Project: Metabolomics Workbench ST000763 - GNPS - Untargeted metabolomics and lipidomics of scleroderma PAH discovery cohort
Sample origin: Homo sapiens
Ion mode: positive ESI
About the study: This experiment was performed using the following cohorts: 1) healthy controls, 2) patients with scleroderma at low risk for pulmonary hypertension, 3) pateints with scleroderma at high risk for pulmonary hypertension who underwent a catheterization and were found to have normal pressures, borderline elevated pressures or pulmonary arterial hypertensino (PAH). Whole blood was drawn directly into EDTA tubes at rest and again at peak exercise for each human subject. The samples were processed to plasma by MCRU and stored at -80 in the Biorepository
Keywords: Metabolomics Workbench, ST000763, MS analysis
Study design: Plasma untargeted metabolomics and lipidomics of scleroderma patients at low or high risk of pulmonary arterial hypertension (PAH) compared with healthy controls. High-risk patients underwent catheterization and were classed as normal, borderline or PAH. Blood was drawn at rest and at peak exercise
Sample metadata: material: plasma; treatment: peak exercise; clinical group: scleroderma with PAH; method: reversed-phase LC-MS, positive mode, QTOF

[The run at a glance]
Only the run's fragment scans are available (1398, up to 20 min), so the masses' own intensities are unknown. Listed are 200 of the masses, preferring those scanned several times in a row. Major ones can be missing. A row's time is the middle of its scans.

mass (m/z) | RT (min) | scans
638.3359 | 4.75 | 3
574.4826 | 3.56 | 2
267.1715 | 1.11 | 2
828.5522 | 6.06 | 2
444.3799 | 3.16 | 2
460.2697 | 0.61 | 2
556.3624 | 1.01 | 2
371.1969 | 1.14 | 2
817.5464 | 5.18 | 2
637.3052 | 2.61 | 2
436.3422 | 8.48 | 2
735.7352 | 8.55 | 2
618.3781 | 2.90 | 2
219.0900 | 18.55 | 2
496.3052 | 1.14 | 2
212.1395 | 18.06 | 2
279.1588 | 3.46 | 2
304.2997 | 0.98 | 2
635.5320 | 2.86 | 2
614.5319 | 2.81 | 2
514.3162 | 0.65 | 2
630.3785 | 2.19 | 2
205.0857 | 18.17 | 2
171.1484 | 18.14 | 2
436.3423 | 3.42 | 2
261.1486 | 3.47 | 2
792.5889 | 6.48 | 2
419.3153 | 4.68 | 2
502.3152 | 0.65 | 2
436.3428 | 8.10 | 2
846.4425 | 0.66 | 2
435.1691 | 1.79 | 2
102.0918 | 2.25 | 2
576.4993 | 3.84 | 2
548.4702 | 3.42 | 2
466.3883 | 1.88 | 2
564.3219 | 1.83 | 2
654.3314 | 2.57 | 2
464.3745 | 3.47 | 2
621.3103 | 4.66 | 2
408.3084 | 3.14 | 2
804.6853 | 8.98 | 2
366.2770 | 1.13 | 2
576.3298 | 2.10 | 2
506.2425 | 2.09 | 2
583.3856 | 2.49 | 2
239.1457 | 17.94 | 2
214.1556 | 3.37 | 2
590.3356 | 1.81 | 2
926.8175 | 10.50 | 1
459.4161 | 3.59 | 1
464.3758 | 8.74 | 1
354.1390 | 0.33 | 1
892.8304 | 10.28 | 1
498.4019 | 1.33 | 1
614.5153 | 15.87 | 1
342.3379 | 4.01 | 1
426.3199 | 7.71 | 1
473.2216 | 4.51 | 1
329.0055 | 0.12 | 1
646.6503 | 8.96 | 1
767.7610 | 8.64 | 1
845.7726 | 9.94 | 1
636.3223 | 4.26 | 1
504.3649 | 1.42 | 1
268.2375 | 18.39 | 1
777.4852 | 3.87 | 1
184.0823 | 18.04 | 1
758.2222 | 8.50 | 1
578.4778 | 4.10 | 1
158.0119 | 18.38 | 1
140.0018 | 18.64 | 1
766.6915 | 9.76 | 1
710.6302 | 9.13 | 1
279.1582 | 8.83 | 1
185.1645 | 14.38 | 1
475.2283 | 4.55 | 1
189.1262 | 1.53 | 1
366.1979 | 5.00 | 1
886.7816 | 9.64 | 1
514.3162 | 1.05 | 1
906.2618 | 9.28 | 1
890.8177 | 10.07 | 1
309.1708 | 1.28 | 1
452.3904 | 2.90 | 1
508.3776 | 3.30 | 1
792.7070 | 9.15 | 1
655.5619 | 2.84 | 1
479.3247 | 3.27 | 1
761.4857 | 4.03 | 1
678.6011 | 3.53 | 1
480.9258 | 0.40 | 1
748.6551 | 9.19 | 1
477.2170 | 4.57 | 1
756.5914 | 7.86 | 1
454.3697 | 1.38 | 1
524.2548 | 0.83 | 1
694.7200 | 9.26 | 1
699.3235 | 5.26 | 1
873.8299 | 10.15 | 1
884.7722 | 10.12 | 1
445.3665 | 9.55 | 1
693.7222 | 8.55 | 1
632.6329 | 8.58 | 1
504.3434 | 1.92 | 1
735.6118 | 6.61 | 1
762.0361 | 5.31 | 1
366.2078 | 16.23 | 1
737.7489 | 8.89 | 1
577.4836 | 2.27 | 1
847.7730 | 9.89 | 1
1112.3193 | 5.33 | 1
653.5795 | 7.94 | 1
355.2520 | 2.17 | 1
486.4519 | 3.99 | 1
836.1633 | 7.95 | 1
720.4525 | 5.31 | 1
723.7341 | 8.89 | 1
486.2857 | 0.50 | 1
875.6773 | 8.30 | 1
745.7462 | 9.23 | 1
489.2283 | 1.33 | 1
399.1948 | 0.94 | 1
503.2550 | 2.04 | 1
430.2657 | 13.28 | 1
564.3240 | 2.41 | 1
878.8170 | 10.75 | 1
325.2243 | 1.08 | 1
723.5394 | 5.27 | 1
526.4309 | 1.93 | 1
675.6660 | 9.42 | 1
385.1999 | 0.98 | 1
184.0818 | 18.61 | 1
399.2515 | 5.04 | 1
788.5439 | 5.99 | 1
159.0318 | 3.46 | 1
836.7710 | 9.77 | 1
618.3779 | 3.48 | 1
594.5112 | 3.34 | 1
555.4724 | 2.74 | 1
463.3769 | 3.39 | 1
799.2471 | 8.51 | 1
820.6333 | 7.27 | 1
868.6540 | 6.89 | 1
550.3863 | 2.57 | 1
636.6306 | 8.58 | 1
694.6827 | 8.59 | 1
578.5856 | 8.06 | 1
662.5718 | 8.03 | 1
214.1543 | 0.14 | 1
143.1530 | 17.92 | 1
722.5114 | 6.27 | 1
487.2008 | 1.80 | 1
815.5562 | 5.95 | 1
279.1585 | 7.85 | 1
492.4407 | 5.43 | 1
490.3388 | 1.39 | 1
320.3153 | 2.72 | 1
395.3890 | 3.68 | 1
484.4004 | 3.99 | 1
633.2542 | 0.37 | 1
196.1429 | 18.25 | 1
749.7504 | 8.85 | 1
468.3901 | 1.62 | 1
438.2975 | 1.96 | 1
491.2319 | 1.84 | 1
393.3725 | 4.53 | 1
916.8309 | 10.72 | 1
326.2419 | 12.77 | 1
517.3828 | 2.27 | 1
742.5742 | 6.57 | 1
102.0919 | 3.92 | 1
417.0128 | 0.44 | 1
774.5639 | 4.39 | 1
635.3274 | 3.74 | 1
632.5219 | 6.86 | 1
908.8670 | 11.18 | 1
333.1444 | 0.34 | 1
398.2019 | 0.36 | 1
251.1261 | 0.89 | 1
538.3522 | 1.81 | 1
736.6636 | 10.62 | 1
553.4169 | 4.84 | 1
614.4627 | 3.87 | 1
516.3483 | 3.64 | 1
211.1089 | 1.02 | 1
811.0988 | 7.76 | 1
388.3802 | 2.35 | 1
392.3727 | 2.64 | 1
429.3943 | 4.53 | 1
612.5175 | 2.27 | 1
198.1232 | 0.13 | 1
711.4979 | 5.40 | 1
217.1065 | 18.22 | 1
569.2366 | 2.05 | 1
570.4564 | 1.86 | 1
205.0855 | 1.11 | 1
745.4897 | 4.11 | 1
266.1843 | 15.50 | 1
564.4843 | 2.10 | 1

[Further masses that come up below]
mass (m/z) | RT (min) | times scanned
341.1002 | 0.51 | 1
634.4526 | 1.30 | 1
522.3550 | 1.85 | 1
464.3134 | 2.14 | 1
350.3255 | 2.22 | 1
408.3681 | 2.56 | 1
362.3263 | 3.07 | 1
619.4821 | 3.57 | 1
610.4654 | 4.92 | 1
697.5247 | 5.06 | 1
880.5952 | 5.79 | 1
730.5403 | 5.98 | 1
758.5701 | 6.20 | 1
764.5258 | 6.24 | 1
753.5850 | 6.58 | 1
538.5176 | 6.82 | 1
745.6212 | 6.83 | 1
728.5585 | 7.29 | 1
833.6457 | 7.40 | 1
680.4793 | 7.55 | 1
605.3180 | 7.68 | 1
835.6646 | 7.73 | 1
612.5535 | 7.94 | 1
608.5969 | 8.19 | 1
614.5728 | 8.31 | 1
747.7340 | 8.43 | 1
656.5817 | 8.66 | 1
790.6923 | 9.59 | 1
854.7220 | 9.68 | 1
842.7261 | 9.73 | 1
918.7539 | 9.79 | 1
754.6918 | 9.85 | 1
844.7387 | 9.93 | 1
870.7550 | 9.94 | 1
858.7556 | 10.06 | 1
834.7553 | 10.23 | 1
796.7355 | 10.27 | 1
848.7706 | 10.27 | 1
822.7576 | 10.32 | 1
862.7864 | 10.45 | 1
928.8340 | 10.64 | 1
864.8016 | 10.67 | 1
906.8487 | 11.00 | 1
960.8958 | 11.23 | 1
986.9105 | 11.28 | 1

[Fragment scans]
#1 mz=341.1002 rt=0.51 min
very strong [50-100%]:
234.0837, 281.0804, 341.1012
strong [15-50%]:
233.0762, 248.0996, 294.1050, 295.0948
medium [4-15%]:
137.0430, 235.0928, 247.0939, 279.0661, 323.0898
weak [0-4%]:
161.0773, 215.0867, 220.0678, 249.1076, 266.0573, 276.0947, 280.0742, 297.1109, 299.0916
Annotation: Tentatively sulindac sulfide, CSc1ccc(C=C2C(C)=C(CC(=O)O)c3cc(F)ccc32)cc1 (C20H17FO2S, [M+H]+).
Peak formulas, by exact mass: m/z 341.1012 precursor; m/z 323.0898 C20H16FOS+ loss of H2O; m/z 295.0948 C19H16FS+ loss of CH2O2; m/z 294.1050 C19H15FO2+•; m/z 281.0804 C18H14FS+ loss of C2H4O2; m/z 248.0996 C18H13F+•; m/z 235.0928 C17H12F+; m/z 234.0837 C17H11F+•; m/z 233.0762 C17H10F+
Candidates for C20H17FO2S [M+H]+, with the chance of each: sulindac sulfide, CSc1ccc(C=C2C(C)=C(CC(=O)O)c3cc(F)ccc32)cc1 0.56; other 0.44

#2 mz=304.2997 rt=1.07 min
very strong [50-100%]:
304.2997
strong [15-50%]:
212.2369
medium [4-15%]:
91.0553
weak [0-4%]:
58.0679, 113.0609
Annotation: [M]+ of C21H38N: Benzododecinium, CCCCCCCCCCCC[N+](C)(C)Cc1ccccc1, or an isomer much like it.
Peak formulas, by exact mass: m/z 304.2997 precursor; m/z 212.2369 C14H30N+ loss of C7H8; m/z 91.0553 C7H7+

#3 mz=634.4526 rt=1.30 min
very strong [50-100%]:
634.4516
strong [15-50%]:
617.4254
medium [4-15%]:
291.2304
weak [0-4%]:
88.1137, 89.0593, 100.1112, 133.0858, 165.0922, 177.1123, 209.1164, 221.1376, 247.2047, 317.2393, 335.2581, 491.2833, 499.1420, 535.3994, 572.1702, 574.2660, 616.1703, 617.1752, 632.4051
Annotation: Tentatively Nonoxynol-9, CCCCCCCCCc1ccc(OCCOCCOCCOCCOCCOCCOCCOCCOCCO)cc1 (C33H60O10, [M+NH4]+).
Peak formulas, by exact mass: m/z 634.4516 precursor; m/z 617.4254 C33H61O10+ loss of NH3; m/z 535.3994 C32H55O6+; m/z 491.2833 C24H43O10+; m/z 335.2581 C21H35O3+; m/z 247.2047 C17H27O+; m/z 221.1376 C10H21O5+; m/z 177.1123 C8H17O4+; m/z 165.0922 C10H13O2+; m/z 133.0858 C6H13O3+; m/z 89.0593 C4H9O2+
Candidates for C33H60O10 [M+NH4]+, with the chance of each: Nonoxynol-9, CCCCCCCCCc1ccc(OCCOCCOCCOCCOCCOCCOCCOCCOCCO)cc1 0.63; CCC(C)CCC(CC)c1ccc(OCCOCCOCCOCCOCCOCCOCCOCCOCCO)cc1 0.07; CCC(C)CC(C)(CC)c1ccc(OCCOCCOCCOCCOCCOCCOCCOCCOCCO)cc1 0.06; CCCCCCC(C)(C)c1ccc(OCCOCCOCCOCCOCCOCCOCCOCCOCCO)cc1 0.04; other 0.20

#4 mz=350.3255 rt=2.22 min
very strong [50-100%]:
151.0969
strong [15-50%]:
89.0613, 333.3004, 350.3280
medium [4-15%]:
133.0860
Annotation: Tentatively 2-[2-(2-tridecoxyethoxy)ethoxy]ethanol, CCCCCCCCCCCCCOCCOCCOCCO or a related isomer (C19H40O4, [M+NH4]+).
Peak formulas, by exact mass: m/z 350.3280 precursor; m/z 333.3004 C19H41O4+ loss of NH3; m/z 151.0969 C6H15O4+

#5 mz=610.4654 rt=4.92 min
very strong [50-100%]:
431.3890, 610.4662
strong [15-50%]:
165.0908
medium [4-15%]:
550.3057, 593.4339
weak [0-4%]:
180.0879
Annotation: Tentatively Cc1c(C)c2c(c(C)c1OC1OC(CO)C(O)C(O)C1O)CCC(C)(CCCC(C)CCCC(C)CCCC(C)C)O2 or a related isomer (C35H60O7, [M+NH4]+). Likely class: Prenol lipids.
Peak formulas, by exact mass: m/z 610.4662 precursor; m/z 431.3890 C29H51O2+; m/z 165.0908 C10H13O2+

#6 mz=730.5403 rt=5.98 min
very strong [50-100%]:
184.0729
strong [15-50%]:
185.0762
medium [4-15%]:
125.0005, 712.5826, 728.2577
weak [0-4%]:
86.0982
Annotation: PC 32:2, C40H76NO8P, [M+H]+; phosphatidylcholine by its class-specific fragments.
Peak formulas, by exact mass: m/z 184.0729 C5H15NO4P+; m/z 125.0005 C2H6O4P+

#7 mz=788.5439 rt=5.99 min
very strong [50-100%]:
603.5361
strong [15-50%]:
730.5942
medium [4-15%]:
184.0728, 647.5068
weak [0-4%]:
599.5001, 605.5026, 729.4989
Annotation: [M+H]+ of PS 36:2, C42H78NO10P (rule-based lipid annotation).
Peak formulas, by exact mass: m/z 603.5361 C39H71O4+

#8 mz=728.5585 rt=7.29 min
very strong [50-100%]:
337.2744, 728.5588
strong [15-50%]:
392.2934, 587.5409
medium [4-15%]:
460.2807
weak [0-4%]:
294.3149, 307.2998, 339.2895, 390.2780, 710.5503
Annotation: Tentatively the lipid PE O-36:3 (C41H78NO7P, [M+H]+).
Peak formulas, by exact mass: m/z 728.5588 precursor; m/z 710.5503 C41H77NO6P+ loss of H2O; m/z 587.5409 C39H71O3+; m/z 460.2807 C23H43NO6P+; m/z 339.2895 C21H39O3+; m/z 337.2744 C21H37O3+; m/z 307.2998 C21H39O+

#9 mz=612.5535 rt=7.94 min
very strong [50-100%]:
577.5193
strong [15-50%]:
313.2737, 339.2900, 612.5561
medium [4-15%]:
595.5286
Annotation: Lipid: DG 16:0_18:1 (C37H70O5, [M+NH4]+). Chain lengths come from the fragments; sn-positions and double-bond positions are open.
Peak formulas, by exact mass: m/z 612.5561 precursor; m/z 595.5286 C37H71O5+ loss of NH3; m/z 577.5193 C37H69O4+ loss of H2O + NH3; m/z 339.2900 C21H39O3+; m/z 313.2737 C19H37O3+

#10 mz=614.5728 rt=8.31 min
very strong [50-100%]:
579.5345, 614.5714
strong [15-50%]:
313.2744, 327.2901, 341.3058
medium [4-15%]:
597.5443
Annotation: [M+NH4]+ of DG 34:0, C37H72O5 (rule-based lipid annotation).
Peak formulas, by exact mass: m/z 614.5714 precursor; m/z 597.5443 C37H73O5+ loss of NH3; m/z 579.5345 C37H71O4+ loss of H2O + NH3; m/z 341.3058 C21H41O3+; m/z 327.2901 C20H39O3+; m/z 313.2744 C19H37O3+

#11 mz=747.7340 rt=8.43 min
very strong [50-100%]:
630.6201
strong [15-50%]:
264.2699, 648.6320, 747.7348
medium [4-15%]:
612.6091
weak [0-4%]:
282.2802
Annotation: Tentatively the lipid Cer 48:3;O2 (C48H91NO3, [M+NH4]+).
Peak formulas, by exact mass: m/z 747.7348 precursor; m/z 648.6320 C42H82NO3+ loss of C6H13N; m/z 630.6201 C42H80NO2+; m/z 264.2699 C18H34N+

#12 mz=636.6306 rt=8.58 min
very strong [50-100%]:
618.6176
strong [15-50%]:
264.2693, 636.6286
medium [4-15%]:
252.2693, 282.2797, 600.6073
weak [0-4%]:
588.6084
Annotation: ceramide; Cer 18:1;O2/23:0; C41H81NO3; [M+H]+. Double-bond positions are not determined.
Peak formulas, by exact mass: m/z 636.6286 precursor; m/z 618.6176 C41H80NO2+ loss of H2O; m/z 600.6073 C41H78NO+ loss of 2 H2O; m/z 282.2797 C18H36NO+; m/z 264.2693 C18H34N+; m/z 252.2693 C17H34N+

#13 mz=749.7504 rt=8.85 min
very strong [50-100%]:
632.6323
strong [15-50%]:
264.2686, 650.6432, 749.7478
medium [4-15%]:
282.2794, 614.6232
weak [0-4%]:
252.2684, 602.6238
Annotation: [M+NH4]+ of Cer 48:2;O2, C48H93NO3.
Peak formulas, by exact mass: m/z 749.7478 precursor; m/z 650.6432 C42H84NO3+ loss of C6H13N; m/z 632.6323 C42H82NO2+; m/z 282.2794 C18H36NO+; m/z 264.2686 C18H34N+

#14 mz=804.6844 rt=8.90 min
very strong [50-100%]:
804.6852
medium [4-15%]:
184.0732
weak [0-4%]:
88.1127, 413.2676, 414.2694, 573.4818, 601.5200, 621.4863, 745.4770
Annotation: Level 3: PC O-38:0 | C46H94NO7P | [M+H]+. Only the total of carbons and double bonds is known.
Peak formulas, by exact mass: m/z 804.6852 precursor; m/z 621.4863 C34H70O7P+; m/z 184.0732 C5H15NO4P+; m/z 88.1127 C5H14N+

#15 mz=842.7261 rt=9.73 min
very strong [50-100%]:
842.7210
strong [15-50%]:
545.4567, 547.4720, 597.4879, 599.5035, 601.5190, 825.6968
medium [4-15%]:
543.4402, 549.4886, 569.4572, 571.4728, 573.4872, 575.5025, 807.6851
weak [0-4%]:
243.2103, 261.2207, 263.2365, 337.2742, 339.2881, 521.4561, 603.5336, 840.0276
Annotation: triacylglycerol; TG 50:5; C53H92O6; [M+NH4]+.
Peak formulas, by exact mass: m/z 842.7210 precursor; m/z 825.6968 C53H93O6+ loss of NH3; m/z 807.6851 C53H91O5+ loss of H2O + NH3; m/z 601.5190 C39H69O4+; m/z 599.5035 C39H67O4+; m/z 597.4879 C39H65O4+; m/z 575.5025 C37H67O4+; m/z 573.4872 C37H65O4+; m/z 571.4728 C37H63O4+; m/z 569.4572 C37H61O4+; m/z 549.4886 C35H65O4+; m/z 547.4720 C35H63O4+; m/z 545.4567 C35H61O4+; m/z 543.4402 C35H59O4+; m/z 521.4561 C33H61O4+; m/z 337.2742 C21H37O3+; m/z 263.2365 C18H31O+; m/z 261.2207 C18H29O+

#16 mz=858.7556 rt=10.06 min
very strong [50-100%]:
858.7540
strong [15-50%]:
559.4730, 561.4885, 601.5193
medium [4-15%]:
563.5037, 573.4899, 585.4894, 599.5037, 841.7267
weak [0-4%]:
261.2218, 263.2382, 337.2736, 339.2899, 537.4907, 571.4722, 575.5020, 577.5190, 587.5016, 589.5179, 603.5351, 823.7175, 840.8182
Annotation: triacylglycerol; TG 51:4; C54H96O6; [M+NH4]+.
Peak formulas, by exact mass: m/z 858.7540 precursor; m/z 841.7267 C54H97O6+ loss of NH3; m/z 823.7175 C54H95O5+ loss of H2O + NH3; m/z 603.5351 C39H71O4+; m/z 601.5193 C39H69O4+; m/z 599.5037 C39H67O4+; m/z 587.5016 C38H67O4+; m/z 585.4894 C38H65O4+; m/z 577.5190 C37H69O4+; m/z 575.5020 C37H67O4+; m/z 573.4899 C37H65O4+; m/z 563.5037 C36H67O4+; m/z 561.4885 C36H65O4+; m/z 559.4730 C36H63O4+; m/z 339.2899 C21H39O3+; m/z 337.2736 C21H37O3+

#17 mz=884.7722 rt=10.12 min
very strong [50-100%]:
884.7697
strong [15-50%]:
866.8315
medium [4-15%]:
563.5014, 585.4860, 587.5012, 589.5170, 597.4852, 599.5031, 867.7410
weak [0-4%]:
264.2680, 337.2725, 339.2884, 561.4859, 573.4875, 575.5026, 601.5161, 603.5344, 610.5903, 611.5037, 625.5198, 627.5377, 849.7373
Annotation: Level 3: TG 53:5 | C56H98O6 | [M+NH4]+.
Peak formulas, by exact mass: m/z 884.7697 precursor; m/z 867.7410 C56H99O6+ loss of NH3; m/z 849.7373 C56H97O5+ loss of H2O + NH3; m/z 627.5377 C41H71O4+; m/z 625.5198 C41H69O4+; m/z 611.5037 C40H67O4+; m/z 603.5344 C39H71O4+; m/z 599.5031 C39H67O4+; m/z 589.5170 C38H69O4+; m/z 587.5012 C38H67O4+; m/z 585.4860 C38H65O4+; m/z 575.5026 C37H67O4+; m/z 573.4875 C37H65O4+; m/z 563.5014 C36H67O4+; m/z 561.4859 C36H65O4+; m/z 339.2884 C21H39O3+; m/z 264.2680 C18H34N+

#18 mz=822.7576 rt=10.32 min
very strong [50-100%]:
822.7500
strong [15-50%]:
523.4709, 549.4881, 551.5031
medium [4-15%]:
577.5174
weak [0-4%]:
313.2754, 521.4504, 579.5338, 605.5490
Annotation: Level 3: TG 48:1 | C51H96O6 | [M+NH4]+.
Peak formulas, by exact mass: m/z 822.7500 precursor; m/z 579.5338 C37H71O4+; m/z 577.5174 C37H69O4+; m/z 551.5031 C35H67O4+; m/z 549.4881 C35H65O4+; m/z 523.4709 C33H63O4+

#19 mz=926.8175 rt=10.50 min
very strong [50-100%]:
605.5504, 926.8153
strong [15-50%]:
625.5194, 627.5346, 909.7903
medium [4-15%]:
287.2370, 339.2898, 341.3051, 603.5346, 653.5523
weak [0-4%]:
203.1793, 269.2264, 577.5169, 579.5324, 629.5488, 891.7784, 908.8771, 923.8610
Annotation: triacylglycerol; TG 56:5; C59H104O6; [M+NH4]+. Only the total of carbons and double bonds is known.
Peak formulas, by exact mass: m/z 926.8153 precursor; m/z 909.7903 C59H105O6+ loss of NH3; m/z 653.5523 C43H73O4+; m/z 627.5346 C41H71O4+; m/z 625.5194 C41H69O4+; m/z 605.5504 C39H73O4+; m/z 603.5346 C39H71O4+; m/z 577.5169 C37H69O4+; m/z 341.3051 C21H41O3+; m/z 339.2898 C21H39O3+; m/z 287.2370 C20H31O+; m/z 269.2264 C20H29+; m/z 203.1793 C15H23+

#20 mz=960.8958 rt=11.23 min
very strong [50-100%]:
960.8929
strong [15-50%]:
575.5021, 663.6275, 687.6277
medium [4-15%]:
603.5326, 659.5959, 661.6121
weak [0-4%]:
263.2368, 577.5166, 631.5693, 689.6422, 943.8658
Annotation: Lipid: TG 58:2 (C61H114O6, [M+NH4]+).
Peak formulas, by exact mass: m/z 960.8929 precursor; m/z 943.8658 C61H115O6+ loss of NH3; m/z 689.6422 C45H85O4+; m/z 687.6277 C45H83O4+; m/z 663.6275 C43H83O4+; m/z 661.6121 C43H81O4+; m/z 659.5959 C43H79O4+; m/z 631.5693 C41H75O4+; m/z 603.5326 C39H71O4+; m/z 575.5021 C37H67O4+

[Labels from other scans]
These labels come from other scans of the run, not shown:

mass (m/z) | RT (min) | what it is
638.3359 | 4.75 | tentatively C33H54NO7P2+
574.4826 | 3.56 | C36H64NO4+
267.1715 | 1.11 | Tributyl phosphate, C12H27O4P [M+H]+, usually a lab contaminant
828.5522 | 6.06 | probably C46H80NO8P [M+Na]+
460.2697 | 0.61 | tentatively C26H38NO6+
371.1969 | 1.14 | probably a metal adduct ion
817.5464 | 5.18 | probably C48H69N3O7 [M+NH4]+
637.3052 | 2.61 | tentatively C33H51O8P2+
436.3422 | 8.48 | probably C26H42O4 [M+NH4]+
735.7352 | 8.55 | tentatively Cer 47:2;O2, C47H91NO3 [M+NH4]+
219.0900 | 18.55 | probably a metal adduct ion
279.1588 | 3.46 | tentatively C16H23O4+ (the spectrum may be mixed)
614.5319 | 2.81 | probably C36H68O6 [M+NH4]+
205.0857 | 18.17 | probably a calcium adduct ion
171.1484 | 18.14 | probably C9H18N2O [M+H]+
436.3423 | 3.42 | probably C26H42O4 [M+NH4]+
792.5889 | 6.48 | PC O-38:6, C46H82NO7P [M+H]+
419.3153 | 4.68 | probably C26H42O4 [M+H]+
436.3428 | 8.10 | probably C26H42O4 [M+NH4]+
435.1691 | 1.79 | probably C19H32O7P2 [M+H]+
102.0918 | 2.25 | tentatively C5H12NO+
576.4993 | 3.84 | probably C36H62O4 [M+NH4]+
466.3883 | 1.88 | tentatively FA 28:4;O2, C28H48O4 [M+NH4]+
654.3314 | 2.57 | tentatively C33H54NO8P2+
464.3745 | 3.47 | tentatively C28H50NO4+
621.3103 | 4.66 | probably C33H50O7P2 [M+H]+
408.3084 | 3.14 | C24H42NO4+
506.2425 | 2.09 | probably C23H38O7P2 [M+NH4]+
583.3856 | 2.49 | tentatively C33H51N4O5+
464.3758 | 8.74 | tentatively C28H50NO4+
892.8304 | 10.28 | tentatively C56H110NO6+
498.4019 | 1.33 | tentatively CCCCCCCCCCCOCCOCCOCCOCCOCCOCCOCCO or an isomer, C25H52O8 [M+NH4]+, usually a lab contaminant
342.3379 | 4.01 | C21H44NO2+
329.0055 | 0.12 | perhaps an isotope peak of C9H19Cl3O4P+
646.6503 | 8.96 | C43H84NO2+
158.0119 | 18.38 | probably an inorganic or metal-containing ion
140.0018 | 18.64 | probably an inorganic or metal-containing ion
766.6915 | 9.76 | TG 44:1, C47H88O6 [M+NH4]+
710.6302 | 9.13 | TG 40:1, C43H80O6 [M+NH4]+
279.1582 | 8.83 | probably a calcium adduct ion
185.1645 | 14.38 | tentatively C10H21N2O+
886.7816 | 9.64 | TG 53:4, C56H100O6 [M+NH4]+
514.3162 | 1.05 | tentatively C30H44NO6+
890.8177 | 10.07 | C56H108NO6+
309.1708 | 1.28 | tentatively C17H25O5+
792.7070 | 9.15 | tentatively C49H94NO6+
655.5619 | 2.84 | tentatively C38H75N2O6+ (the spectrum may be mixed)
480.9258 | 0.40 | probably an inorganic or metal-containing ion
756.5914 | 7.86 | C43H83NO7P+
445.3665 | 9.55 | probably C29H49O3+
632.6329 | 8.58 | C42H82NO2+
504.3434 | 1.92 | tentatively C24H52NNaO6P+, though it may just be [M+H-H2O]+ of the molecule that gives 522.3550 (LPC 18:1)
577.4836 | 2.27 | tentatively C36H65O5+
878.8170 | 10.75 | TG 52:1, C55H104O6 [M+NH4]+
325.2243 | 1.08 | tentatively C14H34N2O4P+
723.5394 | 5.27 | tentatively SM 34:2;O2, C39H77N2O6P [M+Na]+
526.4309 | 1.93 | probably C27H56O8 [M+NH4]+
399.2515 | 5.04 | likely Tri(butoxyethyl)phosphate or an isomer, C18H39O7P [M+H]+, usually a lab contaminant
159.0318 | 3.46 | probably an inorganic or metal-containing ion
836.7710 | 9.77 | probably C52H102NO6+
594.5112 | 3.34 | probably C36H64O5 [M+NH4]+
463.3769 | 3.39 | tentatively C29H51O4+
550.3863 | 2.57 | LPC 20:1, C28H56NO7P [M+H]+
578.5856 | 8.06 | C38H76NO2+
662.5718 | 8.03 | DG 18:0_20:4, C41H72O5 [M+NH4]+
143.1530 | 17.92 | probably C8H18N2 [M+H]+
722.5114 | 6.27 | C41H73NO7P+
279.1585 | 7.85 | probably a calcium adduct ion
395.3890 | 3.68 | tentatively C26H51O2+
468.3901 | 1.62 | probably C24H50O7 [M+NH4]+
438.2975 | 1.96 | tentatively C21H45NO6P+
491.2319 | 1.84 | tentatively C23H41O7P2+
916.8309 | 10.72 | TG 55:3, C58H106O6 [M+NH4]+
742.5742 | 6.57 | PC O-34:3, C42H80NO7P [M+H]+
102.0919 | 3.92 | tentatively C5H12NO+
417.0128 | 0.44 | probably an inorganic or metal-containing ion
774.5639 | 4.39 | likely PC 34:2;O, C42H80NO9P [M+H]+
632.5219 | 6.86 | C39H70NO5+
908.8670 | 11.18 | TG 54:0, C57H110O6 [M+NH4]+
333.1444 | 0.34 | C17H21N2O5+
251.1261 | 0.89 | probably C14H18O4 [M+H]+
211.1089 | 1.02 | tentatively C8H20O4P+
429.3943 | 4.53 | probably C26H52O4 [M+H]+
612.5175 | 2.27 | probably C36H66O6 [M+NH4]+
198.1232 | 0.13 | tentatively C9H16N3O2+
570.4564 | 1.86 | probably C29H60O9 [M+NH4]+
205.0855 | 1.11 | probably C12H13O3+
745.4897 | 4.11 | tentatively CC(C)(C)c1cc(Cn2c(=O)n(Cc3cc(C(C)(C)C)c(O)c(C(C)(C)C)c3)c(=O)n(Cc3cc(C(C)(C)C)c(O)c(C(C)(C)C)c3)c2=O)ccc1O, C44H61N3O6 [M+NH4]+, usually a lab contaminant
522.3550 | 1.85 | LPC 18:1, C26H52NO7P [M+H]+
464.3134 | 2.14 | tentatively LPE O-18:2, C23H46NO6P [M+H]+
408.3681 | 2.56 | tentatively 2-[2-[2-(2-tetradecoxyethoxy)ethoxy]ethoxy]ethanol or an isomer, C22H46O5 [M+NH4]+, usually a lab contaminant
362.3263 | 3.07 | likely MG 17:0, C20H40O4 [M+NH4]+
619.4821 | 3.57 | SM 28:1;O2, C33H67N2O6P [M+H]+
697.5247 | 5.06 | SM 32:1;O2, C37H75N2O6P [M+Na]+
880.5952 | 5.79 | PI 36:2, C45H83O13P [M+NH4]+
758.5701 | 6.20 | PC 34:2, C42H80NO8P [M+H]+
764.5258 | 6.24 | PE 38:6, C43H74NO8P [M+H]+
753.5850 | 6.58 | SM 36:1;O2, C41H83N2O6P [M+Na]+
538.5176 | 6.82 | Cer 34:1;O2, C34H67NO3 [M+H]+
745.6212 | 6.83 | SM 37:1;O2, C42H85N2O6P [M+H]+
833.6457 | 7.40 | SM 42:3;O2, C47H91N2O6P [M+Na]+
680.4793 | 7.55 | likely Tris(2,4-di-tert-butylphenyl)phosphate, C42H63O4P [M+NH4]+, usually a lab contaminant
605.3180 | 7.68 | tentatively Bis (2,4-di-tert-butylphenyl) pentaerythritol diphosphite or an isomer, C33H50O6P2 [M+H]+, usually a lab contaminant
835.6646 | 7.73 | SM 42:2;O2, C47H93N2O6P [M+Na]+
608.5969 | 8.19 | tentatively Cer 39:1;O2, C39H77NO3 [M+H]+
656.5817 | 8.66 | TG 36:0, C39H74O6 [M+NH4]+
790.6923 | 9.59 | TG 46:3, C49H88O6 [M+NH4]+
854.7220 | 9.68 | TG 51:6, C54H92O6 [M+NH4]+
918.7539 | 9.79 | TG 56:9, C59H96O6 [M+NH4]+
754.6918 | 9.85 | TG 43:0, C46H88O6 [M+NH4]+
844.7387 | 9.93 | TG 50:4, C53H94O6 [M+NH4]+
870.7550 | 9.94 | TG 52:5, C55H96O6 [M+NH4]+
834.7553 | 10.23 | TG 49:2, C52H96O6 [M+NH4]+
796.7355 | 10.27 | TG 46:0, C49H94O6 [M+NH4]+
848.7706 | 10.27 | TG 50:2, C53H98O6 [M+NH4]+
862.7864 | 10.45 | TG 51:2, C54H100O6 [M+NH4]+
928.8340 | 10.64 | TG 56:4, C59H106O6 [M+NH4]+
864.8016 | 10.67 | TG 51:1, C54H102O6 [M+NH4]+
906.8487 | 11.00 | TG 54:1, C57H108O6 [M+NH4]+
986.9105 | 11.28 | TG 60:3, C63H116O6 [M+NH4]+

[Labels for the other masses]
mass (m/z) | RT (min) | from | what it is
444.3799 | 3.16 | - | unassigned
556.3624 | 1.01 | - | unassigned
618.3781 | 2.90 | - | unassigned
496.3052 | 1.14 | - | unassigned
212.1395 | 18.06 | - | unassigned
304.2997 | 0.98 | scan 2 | Benzododecinium or an isomer, C21H38N [M]+, usually a lab contaminant
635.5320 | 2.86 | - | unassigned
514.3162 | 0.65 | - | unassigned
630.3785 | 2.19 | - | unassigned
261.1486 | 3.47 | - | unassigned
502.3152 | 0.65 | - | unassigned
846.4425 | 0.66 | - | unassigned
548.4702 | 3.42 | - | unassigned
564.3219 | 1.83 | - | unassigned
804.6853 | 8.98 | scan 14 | PC O-38:0, C46H94NO7P [M+H]+
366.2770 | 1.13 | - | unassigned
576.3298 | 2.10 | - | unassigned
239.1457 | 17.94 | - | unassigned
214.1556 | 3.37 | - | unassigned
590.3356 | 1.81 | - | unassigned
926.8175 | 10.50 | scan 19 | TG 56:5, C59H104O6 [M+NH4]+
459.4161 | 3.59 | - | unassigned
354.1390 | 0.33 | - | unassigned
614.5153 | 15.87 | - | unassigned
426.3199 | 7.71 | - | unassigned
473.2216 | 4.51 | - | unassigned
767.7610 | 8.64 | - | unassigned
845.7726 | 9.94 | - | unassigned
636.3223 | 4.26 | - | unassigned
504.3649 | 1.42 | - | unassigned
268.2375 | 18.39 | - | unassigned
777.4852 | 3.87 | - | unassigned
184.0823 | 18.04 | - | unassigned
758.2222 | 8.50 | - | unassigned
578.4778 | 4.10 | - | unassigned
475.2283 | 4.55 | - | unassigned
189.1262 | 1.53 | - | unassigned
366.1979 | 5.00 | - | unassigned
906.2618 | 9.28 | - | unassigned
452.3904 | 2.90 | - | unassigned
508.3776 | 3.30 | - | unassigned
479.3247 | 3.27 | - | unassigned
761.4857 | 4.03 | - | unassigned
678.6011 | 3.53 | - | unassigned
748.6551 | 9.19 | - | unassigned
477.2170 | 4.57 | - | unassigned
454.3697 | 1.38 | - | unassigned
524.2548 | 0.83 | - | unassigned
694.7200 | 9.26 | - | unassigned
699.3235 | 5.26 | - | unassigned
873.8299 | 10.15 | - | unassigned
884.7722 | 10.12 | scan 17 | TG 53:5, C56H98O6 [M+NH4]+
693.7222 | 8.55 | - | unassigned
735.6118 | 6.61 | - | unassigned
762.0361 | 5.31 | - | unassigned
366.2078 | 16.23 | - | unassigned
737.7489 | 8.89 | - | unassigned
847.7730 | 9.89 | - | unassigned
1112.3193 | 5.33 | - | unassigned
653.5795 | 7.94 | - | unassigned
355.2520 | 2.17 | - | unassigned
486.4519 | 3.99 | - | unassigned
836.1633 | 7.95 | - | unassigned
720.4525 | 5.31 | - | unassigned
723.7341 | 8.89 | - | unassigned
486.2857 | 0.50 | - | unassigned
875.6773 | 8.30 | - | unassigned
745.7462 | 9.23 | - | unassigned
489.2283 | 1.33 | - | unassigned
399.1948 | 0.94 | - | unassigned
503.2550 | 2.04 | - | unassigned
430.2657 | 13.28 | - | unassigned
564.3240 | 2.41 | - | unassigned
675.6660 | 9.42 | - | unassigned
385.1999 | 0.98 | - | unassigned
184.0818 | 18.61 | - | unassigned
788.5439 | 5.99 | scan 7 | PS 36:2, C42H78NO10P [M+H]+
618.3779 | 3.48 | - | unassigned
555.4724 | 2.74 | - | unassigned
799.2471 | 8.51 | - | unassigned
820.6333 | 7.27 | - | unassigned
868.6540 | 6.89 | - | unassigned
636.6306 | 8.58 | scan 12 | Cer 18:1;O2/23:0, C41H81NO3 [M+H]+
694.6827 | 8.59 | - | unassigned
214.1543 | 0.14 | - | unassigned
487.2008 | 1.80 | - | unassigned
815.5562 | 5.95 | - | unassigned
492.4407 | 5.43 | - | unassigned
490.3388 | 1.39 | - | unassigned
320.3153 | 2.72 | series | likely an ethoxylated polymer, one of a series 44.026 Da apart in neutral mass
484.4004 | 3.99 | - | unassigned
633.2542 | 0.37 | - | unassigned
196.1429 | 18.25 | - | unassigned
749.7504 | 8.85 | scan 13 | Cer 48:2;O2, C48H93NO3 [M+NH4]+
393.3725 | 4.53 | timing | probably [M+H-2H2O]+ of the molecule that gives 429.3943 (C26H52O4)
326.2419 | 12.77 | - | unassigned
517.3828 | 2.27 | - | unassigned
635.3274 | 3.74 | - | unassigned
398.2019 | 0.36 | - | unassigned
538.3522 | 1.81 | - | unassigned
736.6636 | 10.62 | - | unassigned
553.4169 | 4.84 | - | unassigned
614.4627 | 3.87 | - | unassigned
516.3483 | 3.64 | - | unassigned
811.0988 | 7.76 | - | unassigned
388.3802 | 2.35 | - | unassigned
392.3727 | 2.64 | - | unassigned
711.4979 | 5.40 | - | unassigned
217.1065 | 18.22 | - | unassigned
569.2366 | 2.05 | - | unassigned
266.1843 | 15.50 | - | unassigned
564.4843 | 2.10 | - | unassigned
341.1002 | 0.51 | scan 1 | tentatively sulindac sulfide, C20H17FO2S [M+H]+
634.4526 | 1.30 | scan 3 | tentatively Nonoxynol-9, C33H60O10 [M+NH4]+, usually a lab contaminant
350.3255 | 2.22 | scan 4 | tentatively 2-[2-(2-tridecoxyethoxy)ethoxy]ethanol or an isomer, C19H40O4 [M+NH4]+, usually a lab contaminant
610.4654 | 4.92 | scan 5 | tentatively Cc1c(C)c2c(c(C)c1OC1OC(CO)C(O)C(O)C1O)CCC(C)(CCCC(C)CCCC(C)CCCC(C)C)O2 or an isomer, C35H60O7 [M+NH4]+
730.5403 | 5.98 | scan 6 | PC 32:2, C40H76NO8P [M+H]+
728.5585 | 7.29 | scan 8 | tentatively PE O-36:3, C41H78NO7P [M+H]+
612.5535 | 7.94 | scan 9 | DG 16:0_18:1, C37H70O5 [M+NH4]+
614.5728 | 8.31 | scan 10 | DG 34:0, C37H72O5 [M+NH4]+
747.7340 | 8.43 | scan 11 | tentatively Cer 48:3;O2, C48H91NO3 [M+NH4]+
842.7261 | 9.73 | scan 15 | TG 50:5, C53H92O6 [M+NH4]+
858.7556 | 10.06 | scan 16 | TG 51:4, C54H96O6 [M+NH4]+
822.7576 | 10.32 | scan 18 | TG 48:1, C51H96O6 [M+NH4]+
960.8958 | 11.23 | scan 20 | TG 58:2, C61H114O6 [M+NH4]+

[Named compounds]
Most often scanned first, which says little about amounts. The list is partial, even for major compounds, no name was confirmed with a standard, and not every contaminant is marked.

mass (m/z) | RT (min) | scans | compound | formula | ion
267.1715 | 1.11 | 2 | Tributyl phosphate, usually a lab contaminant | C12H27O4P | [M+H]+
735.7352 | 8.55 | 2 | tentatively Cer 47:2;O2 | C47H91NO3 | [M+NH4]+
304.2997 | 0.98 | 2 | Benzododecinium or an isomer, usually a lab contaminant | C21H38N | [M]+
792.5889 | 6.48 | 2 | PC O-38:6 | C46H82NO7P | [M+H]+
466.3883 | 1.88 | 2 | tentatively FA 28:4;O2 | C28H48O4 | [M+NH4]+
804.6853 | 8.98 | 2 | PC O-38:0 | C46H94NO7P | [M+H]+
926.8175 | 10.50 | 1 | TG 56:5 | C59H104O6 | [M+NH4]+
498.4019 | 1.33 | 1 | tentatively CCCCCCCCCCCOCCOCCOCCOCCOCCOCCOCCO or an isomer, usually a lab contaminant | C25H52O8 | [M+NH4]+
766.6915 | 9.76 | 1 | TG 44:1 | C47H88O6 | [M+NH4]+
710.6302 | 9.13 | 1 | TG 40:1 | C43H80O6 | [M+NH4]+
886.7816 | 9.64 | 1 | TG 53:4 | C56H100O6 | [M+NH4]+
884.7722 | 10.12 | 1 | TG 53:5 | C56H98O6 | [M+NH4]+
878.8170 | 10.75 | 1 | TG 52:1 | C55H104O6 | [M+NH4]+
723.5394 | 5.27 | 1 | tentatively SM 34:2;O2 | C39H77N2O6P | [M+Na]+
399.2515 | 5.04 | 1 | likely Tri(butoxyethyl)phosphate or an isomer, usually a lab contaminant | C18H39O7P | [M+H]+
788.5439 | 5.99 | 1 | PS 36:2 | C42H78NO10P | [M+H]+
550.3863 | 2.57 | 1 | LPC 20:1 | C28H56NO7P | [M+H]+
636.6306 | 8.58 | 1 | Cer 18:1;O2/23:0 | C41H81NO3 | [M+H]+
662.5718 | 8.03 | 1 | DG 18:0_20:4 | C41H72O5 | [M+NH4]+
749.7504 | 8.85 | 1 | Cer 48:2;O2 | C48H93NO3 | [M+NH4]+
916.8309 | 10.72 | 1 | TG 55:3 | C58H106O6 | [M+NH4]+
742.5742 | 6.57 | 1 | PC O-34:3 | C42H80NO7P | [M+H]+
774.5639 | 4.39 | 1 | likely PC 34:2;O | C42H80NO9P | [M+H]+
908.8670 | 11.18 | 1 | TG 54:0 | C57H110O6 | [M+NH4]+
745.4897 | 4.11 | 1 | tentatively CC(C)(C)c1cc(Cn2c(=O)n(Cc3cc(C(C)(C)C)c(O)c(C(C)(C)C)c3)c(=O)n(Cc3cc(C(C)(C)C)c(O)c(C(C)(C)C)c3)c2=O)ccc1O, usually a lab contaminant | C44H61N3O6 | [M+NH4]+
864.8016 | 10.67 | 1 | TG 51:1 | C54H102O6 | [M+NH4]+
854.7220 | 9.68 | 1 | TG 51:6 | C54H92O6 | [M+NH4]+
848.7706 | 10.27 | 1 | TG 50:2 | C53H98O6 | [M+NH4]+
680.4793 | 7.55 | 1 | likely Tris(2,4-di-tert-butylphenyl)phosphate, usually a lab contaminant | C42H63O4P | [M+NH4]+
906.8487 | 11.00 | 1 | TG 54:1 | C57H108O6 | [M+NH4]+
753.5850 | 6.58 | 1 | SM 36:1;O2 | C41H83N2O6P | [M+Na]+
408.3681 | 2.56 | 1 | tentatively 2-[2-[2-(2-tetradecoxyethoxy)ethoxy]ethoxy]ethanol or an isomer, usually a lab contaminant | C22H46O5 | [M+NH4]+
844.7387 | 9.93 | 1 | TG 50:4 | C53H94O6 | [M+NH4]+
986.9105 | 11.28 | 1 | TG 60:3 | C63H116O6 | [M+NH4]+
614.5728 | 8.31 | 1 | DG 34:0 | C37H72O5 | [M+NH4]+
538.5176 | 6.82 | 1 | Cer 34:1;O2 | C34H67NO3 | [M+H]+
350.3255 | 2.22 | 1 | tentatively 2-[2-(2-tridecoxyethoxy)ethoxy]ethanol or an isomer, usually a lab contaminant | C19H40O4 | [M+NH4]+
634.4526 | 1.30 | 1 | tentatively Nonoxynol-9, usually a lab contaminant | C33H60O10 | [M+NH4]+
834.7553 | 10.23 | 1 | TG 49:2 | C52H96O6 | [M+NH4]+
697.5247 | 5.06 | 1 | SM 32:1;O2 | C37H75N2O6P | [M+Na]+
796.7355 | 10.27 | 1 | TG 46:0 | C49H94O6 | [M+NH4]+
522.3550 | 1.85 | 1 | LPC 18:1 | C26H52NO7P | [M+H]+
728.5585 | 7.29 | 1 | tentatively PE O-36:3 | C41H78NO7P | [M+H]+
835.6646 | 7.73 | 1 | SM 42:2;O2 | C47H93N2O6P | [M+Na]+
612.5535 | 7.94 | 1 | DG 16:0_18:1 | C37H70O5 | [M+NH4]+
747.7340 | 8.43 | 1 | tentatively Cer 48:3;O2 | C48H91NO3 | [M+NH4]+
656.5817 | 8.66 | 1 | TG 36:0 | C39H74O6 | [M+NH4]+
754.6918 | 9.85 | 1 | TG 43:0 | C46H88O6 | [M+NH4]+
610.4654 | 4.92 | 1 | tentatively Cc1c(C)c2c(c(C)c1OC1OC(CO)C(O)C(O)C1O)CCC(C)(CCCC(C)CCCC(C)CCCC(C)C)O2 or an isomer | C35H60O7 | [M+NH4]+
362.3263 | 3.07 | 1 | likely MG 17:0 | C20H40O4 | [M+NH4]+
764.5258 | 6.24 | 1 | PE 38:6 | C43H74NO8P | [M+H]+
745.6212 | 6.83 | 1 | SM 37:1;O2 | C42H85N2O6P | [M+H]+
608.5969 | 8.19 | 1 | tentatively Cer 39:1;O2 | C39H77NO3 | [M+H]+
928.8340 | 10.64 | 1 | TG 56:4 | C59H106O6 | [M+NH4]+
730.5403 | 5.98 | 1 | PC 32:2 | C40H76NO8P | [M+H]+
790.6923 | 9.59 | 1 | TG 46:3 | C49H88O6 | [M+NH4]+
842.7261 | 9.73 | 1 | TG 50:5 | C53H92O6 | [M+NH4]+
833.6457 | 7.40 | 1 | SM 42:3;O2 | C47H91N2O6P | [M+Na]+
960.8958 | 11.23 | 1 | TG 58:2 | C61H114O6 | [M+NH4]+
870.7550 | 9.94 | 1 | TG 52:5 | C55H96O6 | [M+NH4]+
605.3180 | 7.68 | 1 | tentatively Bis (2,4-di-tert-butylphenyl) pentaerythritol diphosphite or an isomer, usually a lab contaminant | C33H50O6P2 | [M+H]+
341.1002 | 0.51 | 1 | tentatively sulindac sulfide | C20H17FO2S | [M+H]+
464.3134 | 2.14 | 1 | tentatively LPE O-18:2 | C23H46NO6P | [M+H]+
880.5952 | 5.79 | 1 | PI 36:2 | C45H83O13P | [M+NH4]+
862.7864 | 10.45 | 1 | TG 51:2 | C54H100O6 | [M+NH4]+
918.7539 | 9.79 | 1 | TG 56:9 | C59H96O6 | [M+NH4]+
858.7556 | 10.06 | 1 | TG 51:4 | C54H96O6 | [M+NH4]+
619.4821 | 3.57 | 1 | SM 28:1;O2 | C33H67N2O6P | [M+H]+
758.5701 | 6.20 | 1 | PC 34:2 | C42H80NO8P | [M+H]+
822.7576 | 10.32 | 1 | TG 48:1 | C51H96O6 | [M+NH4]+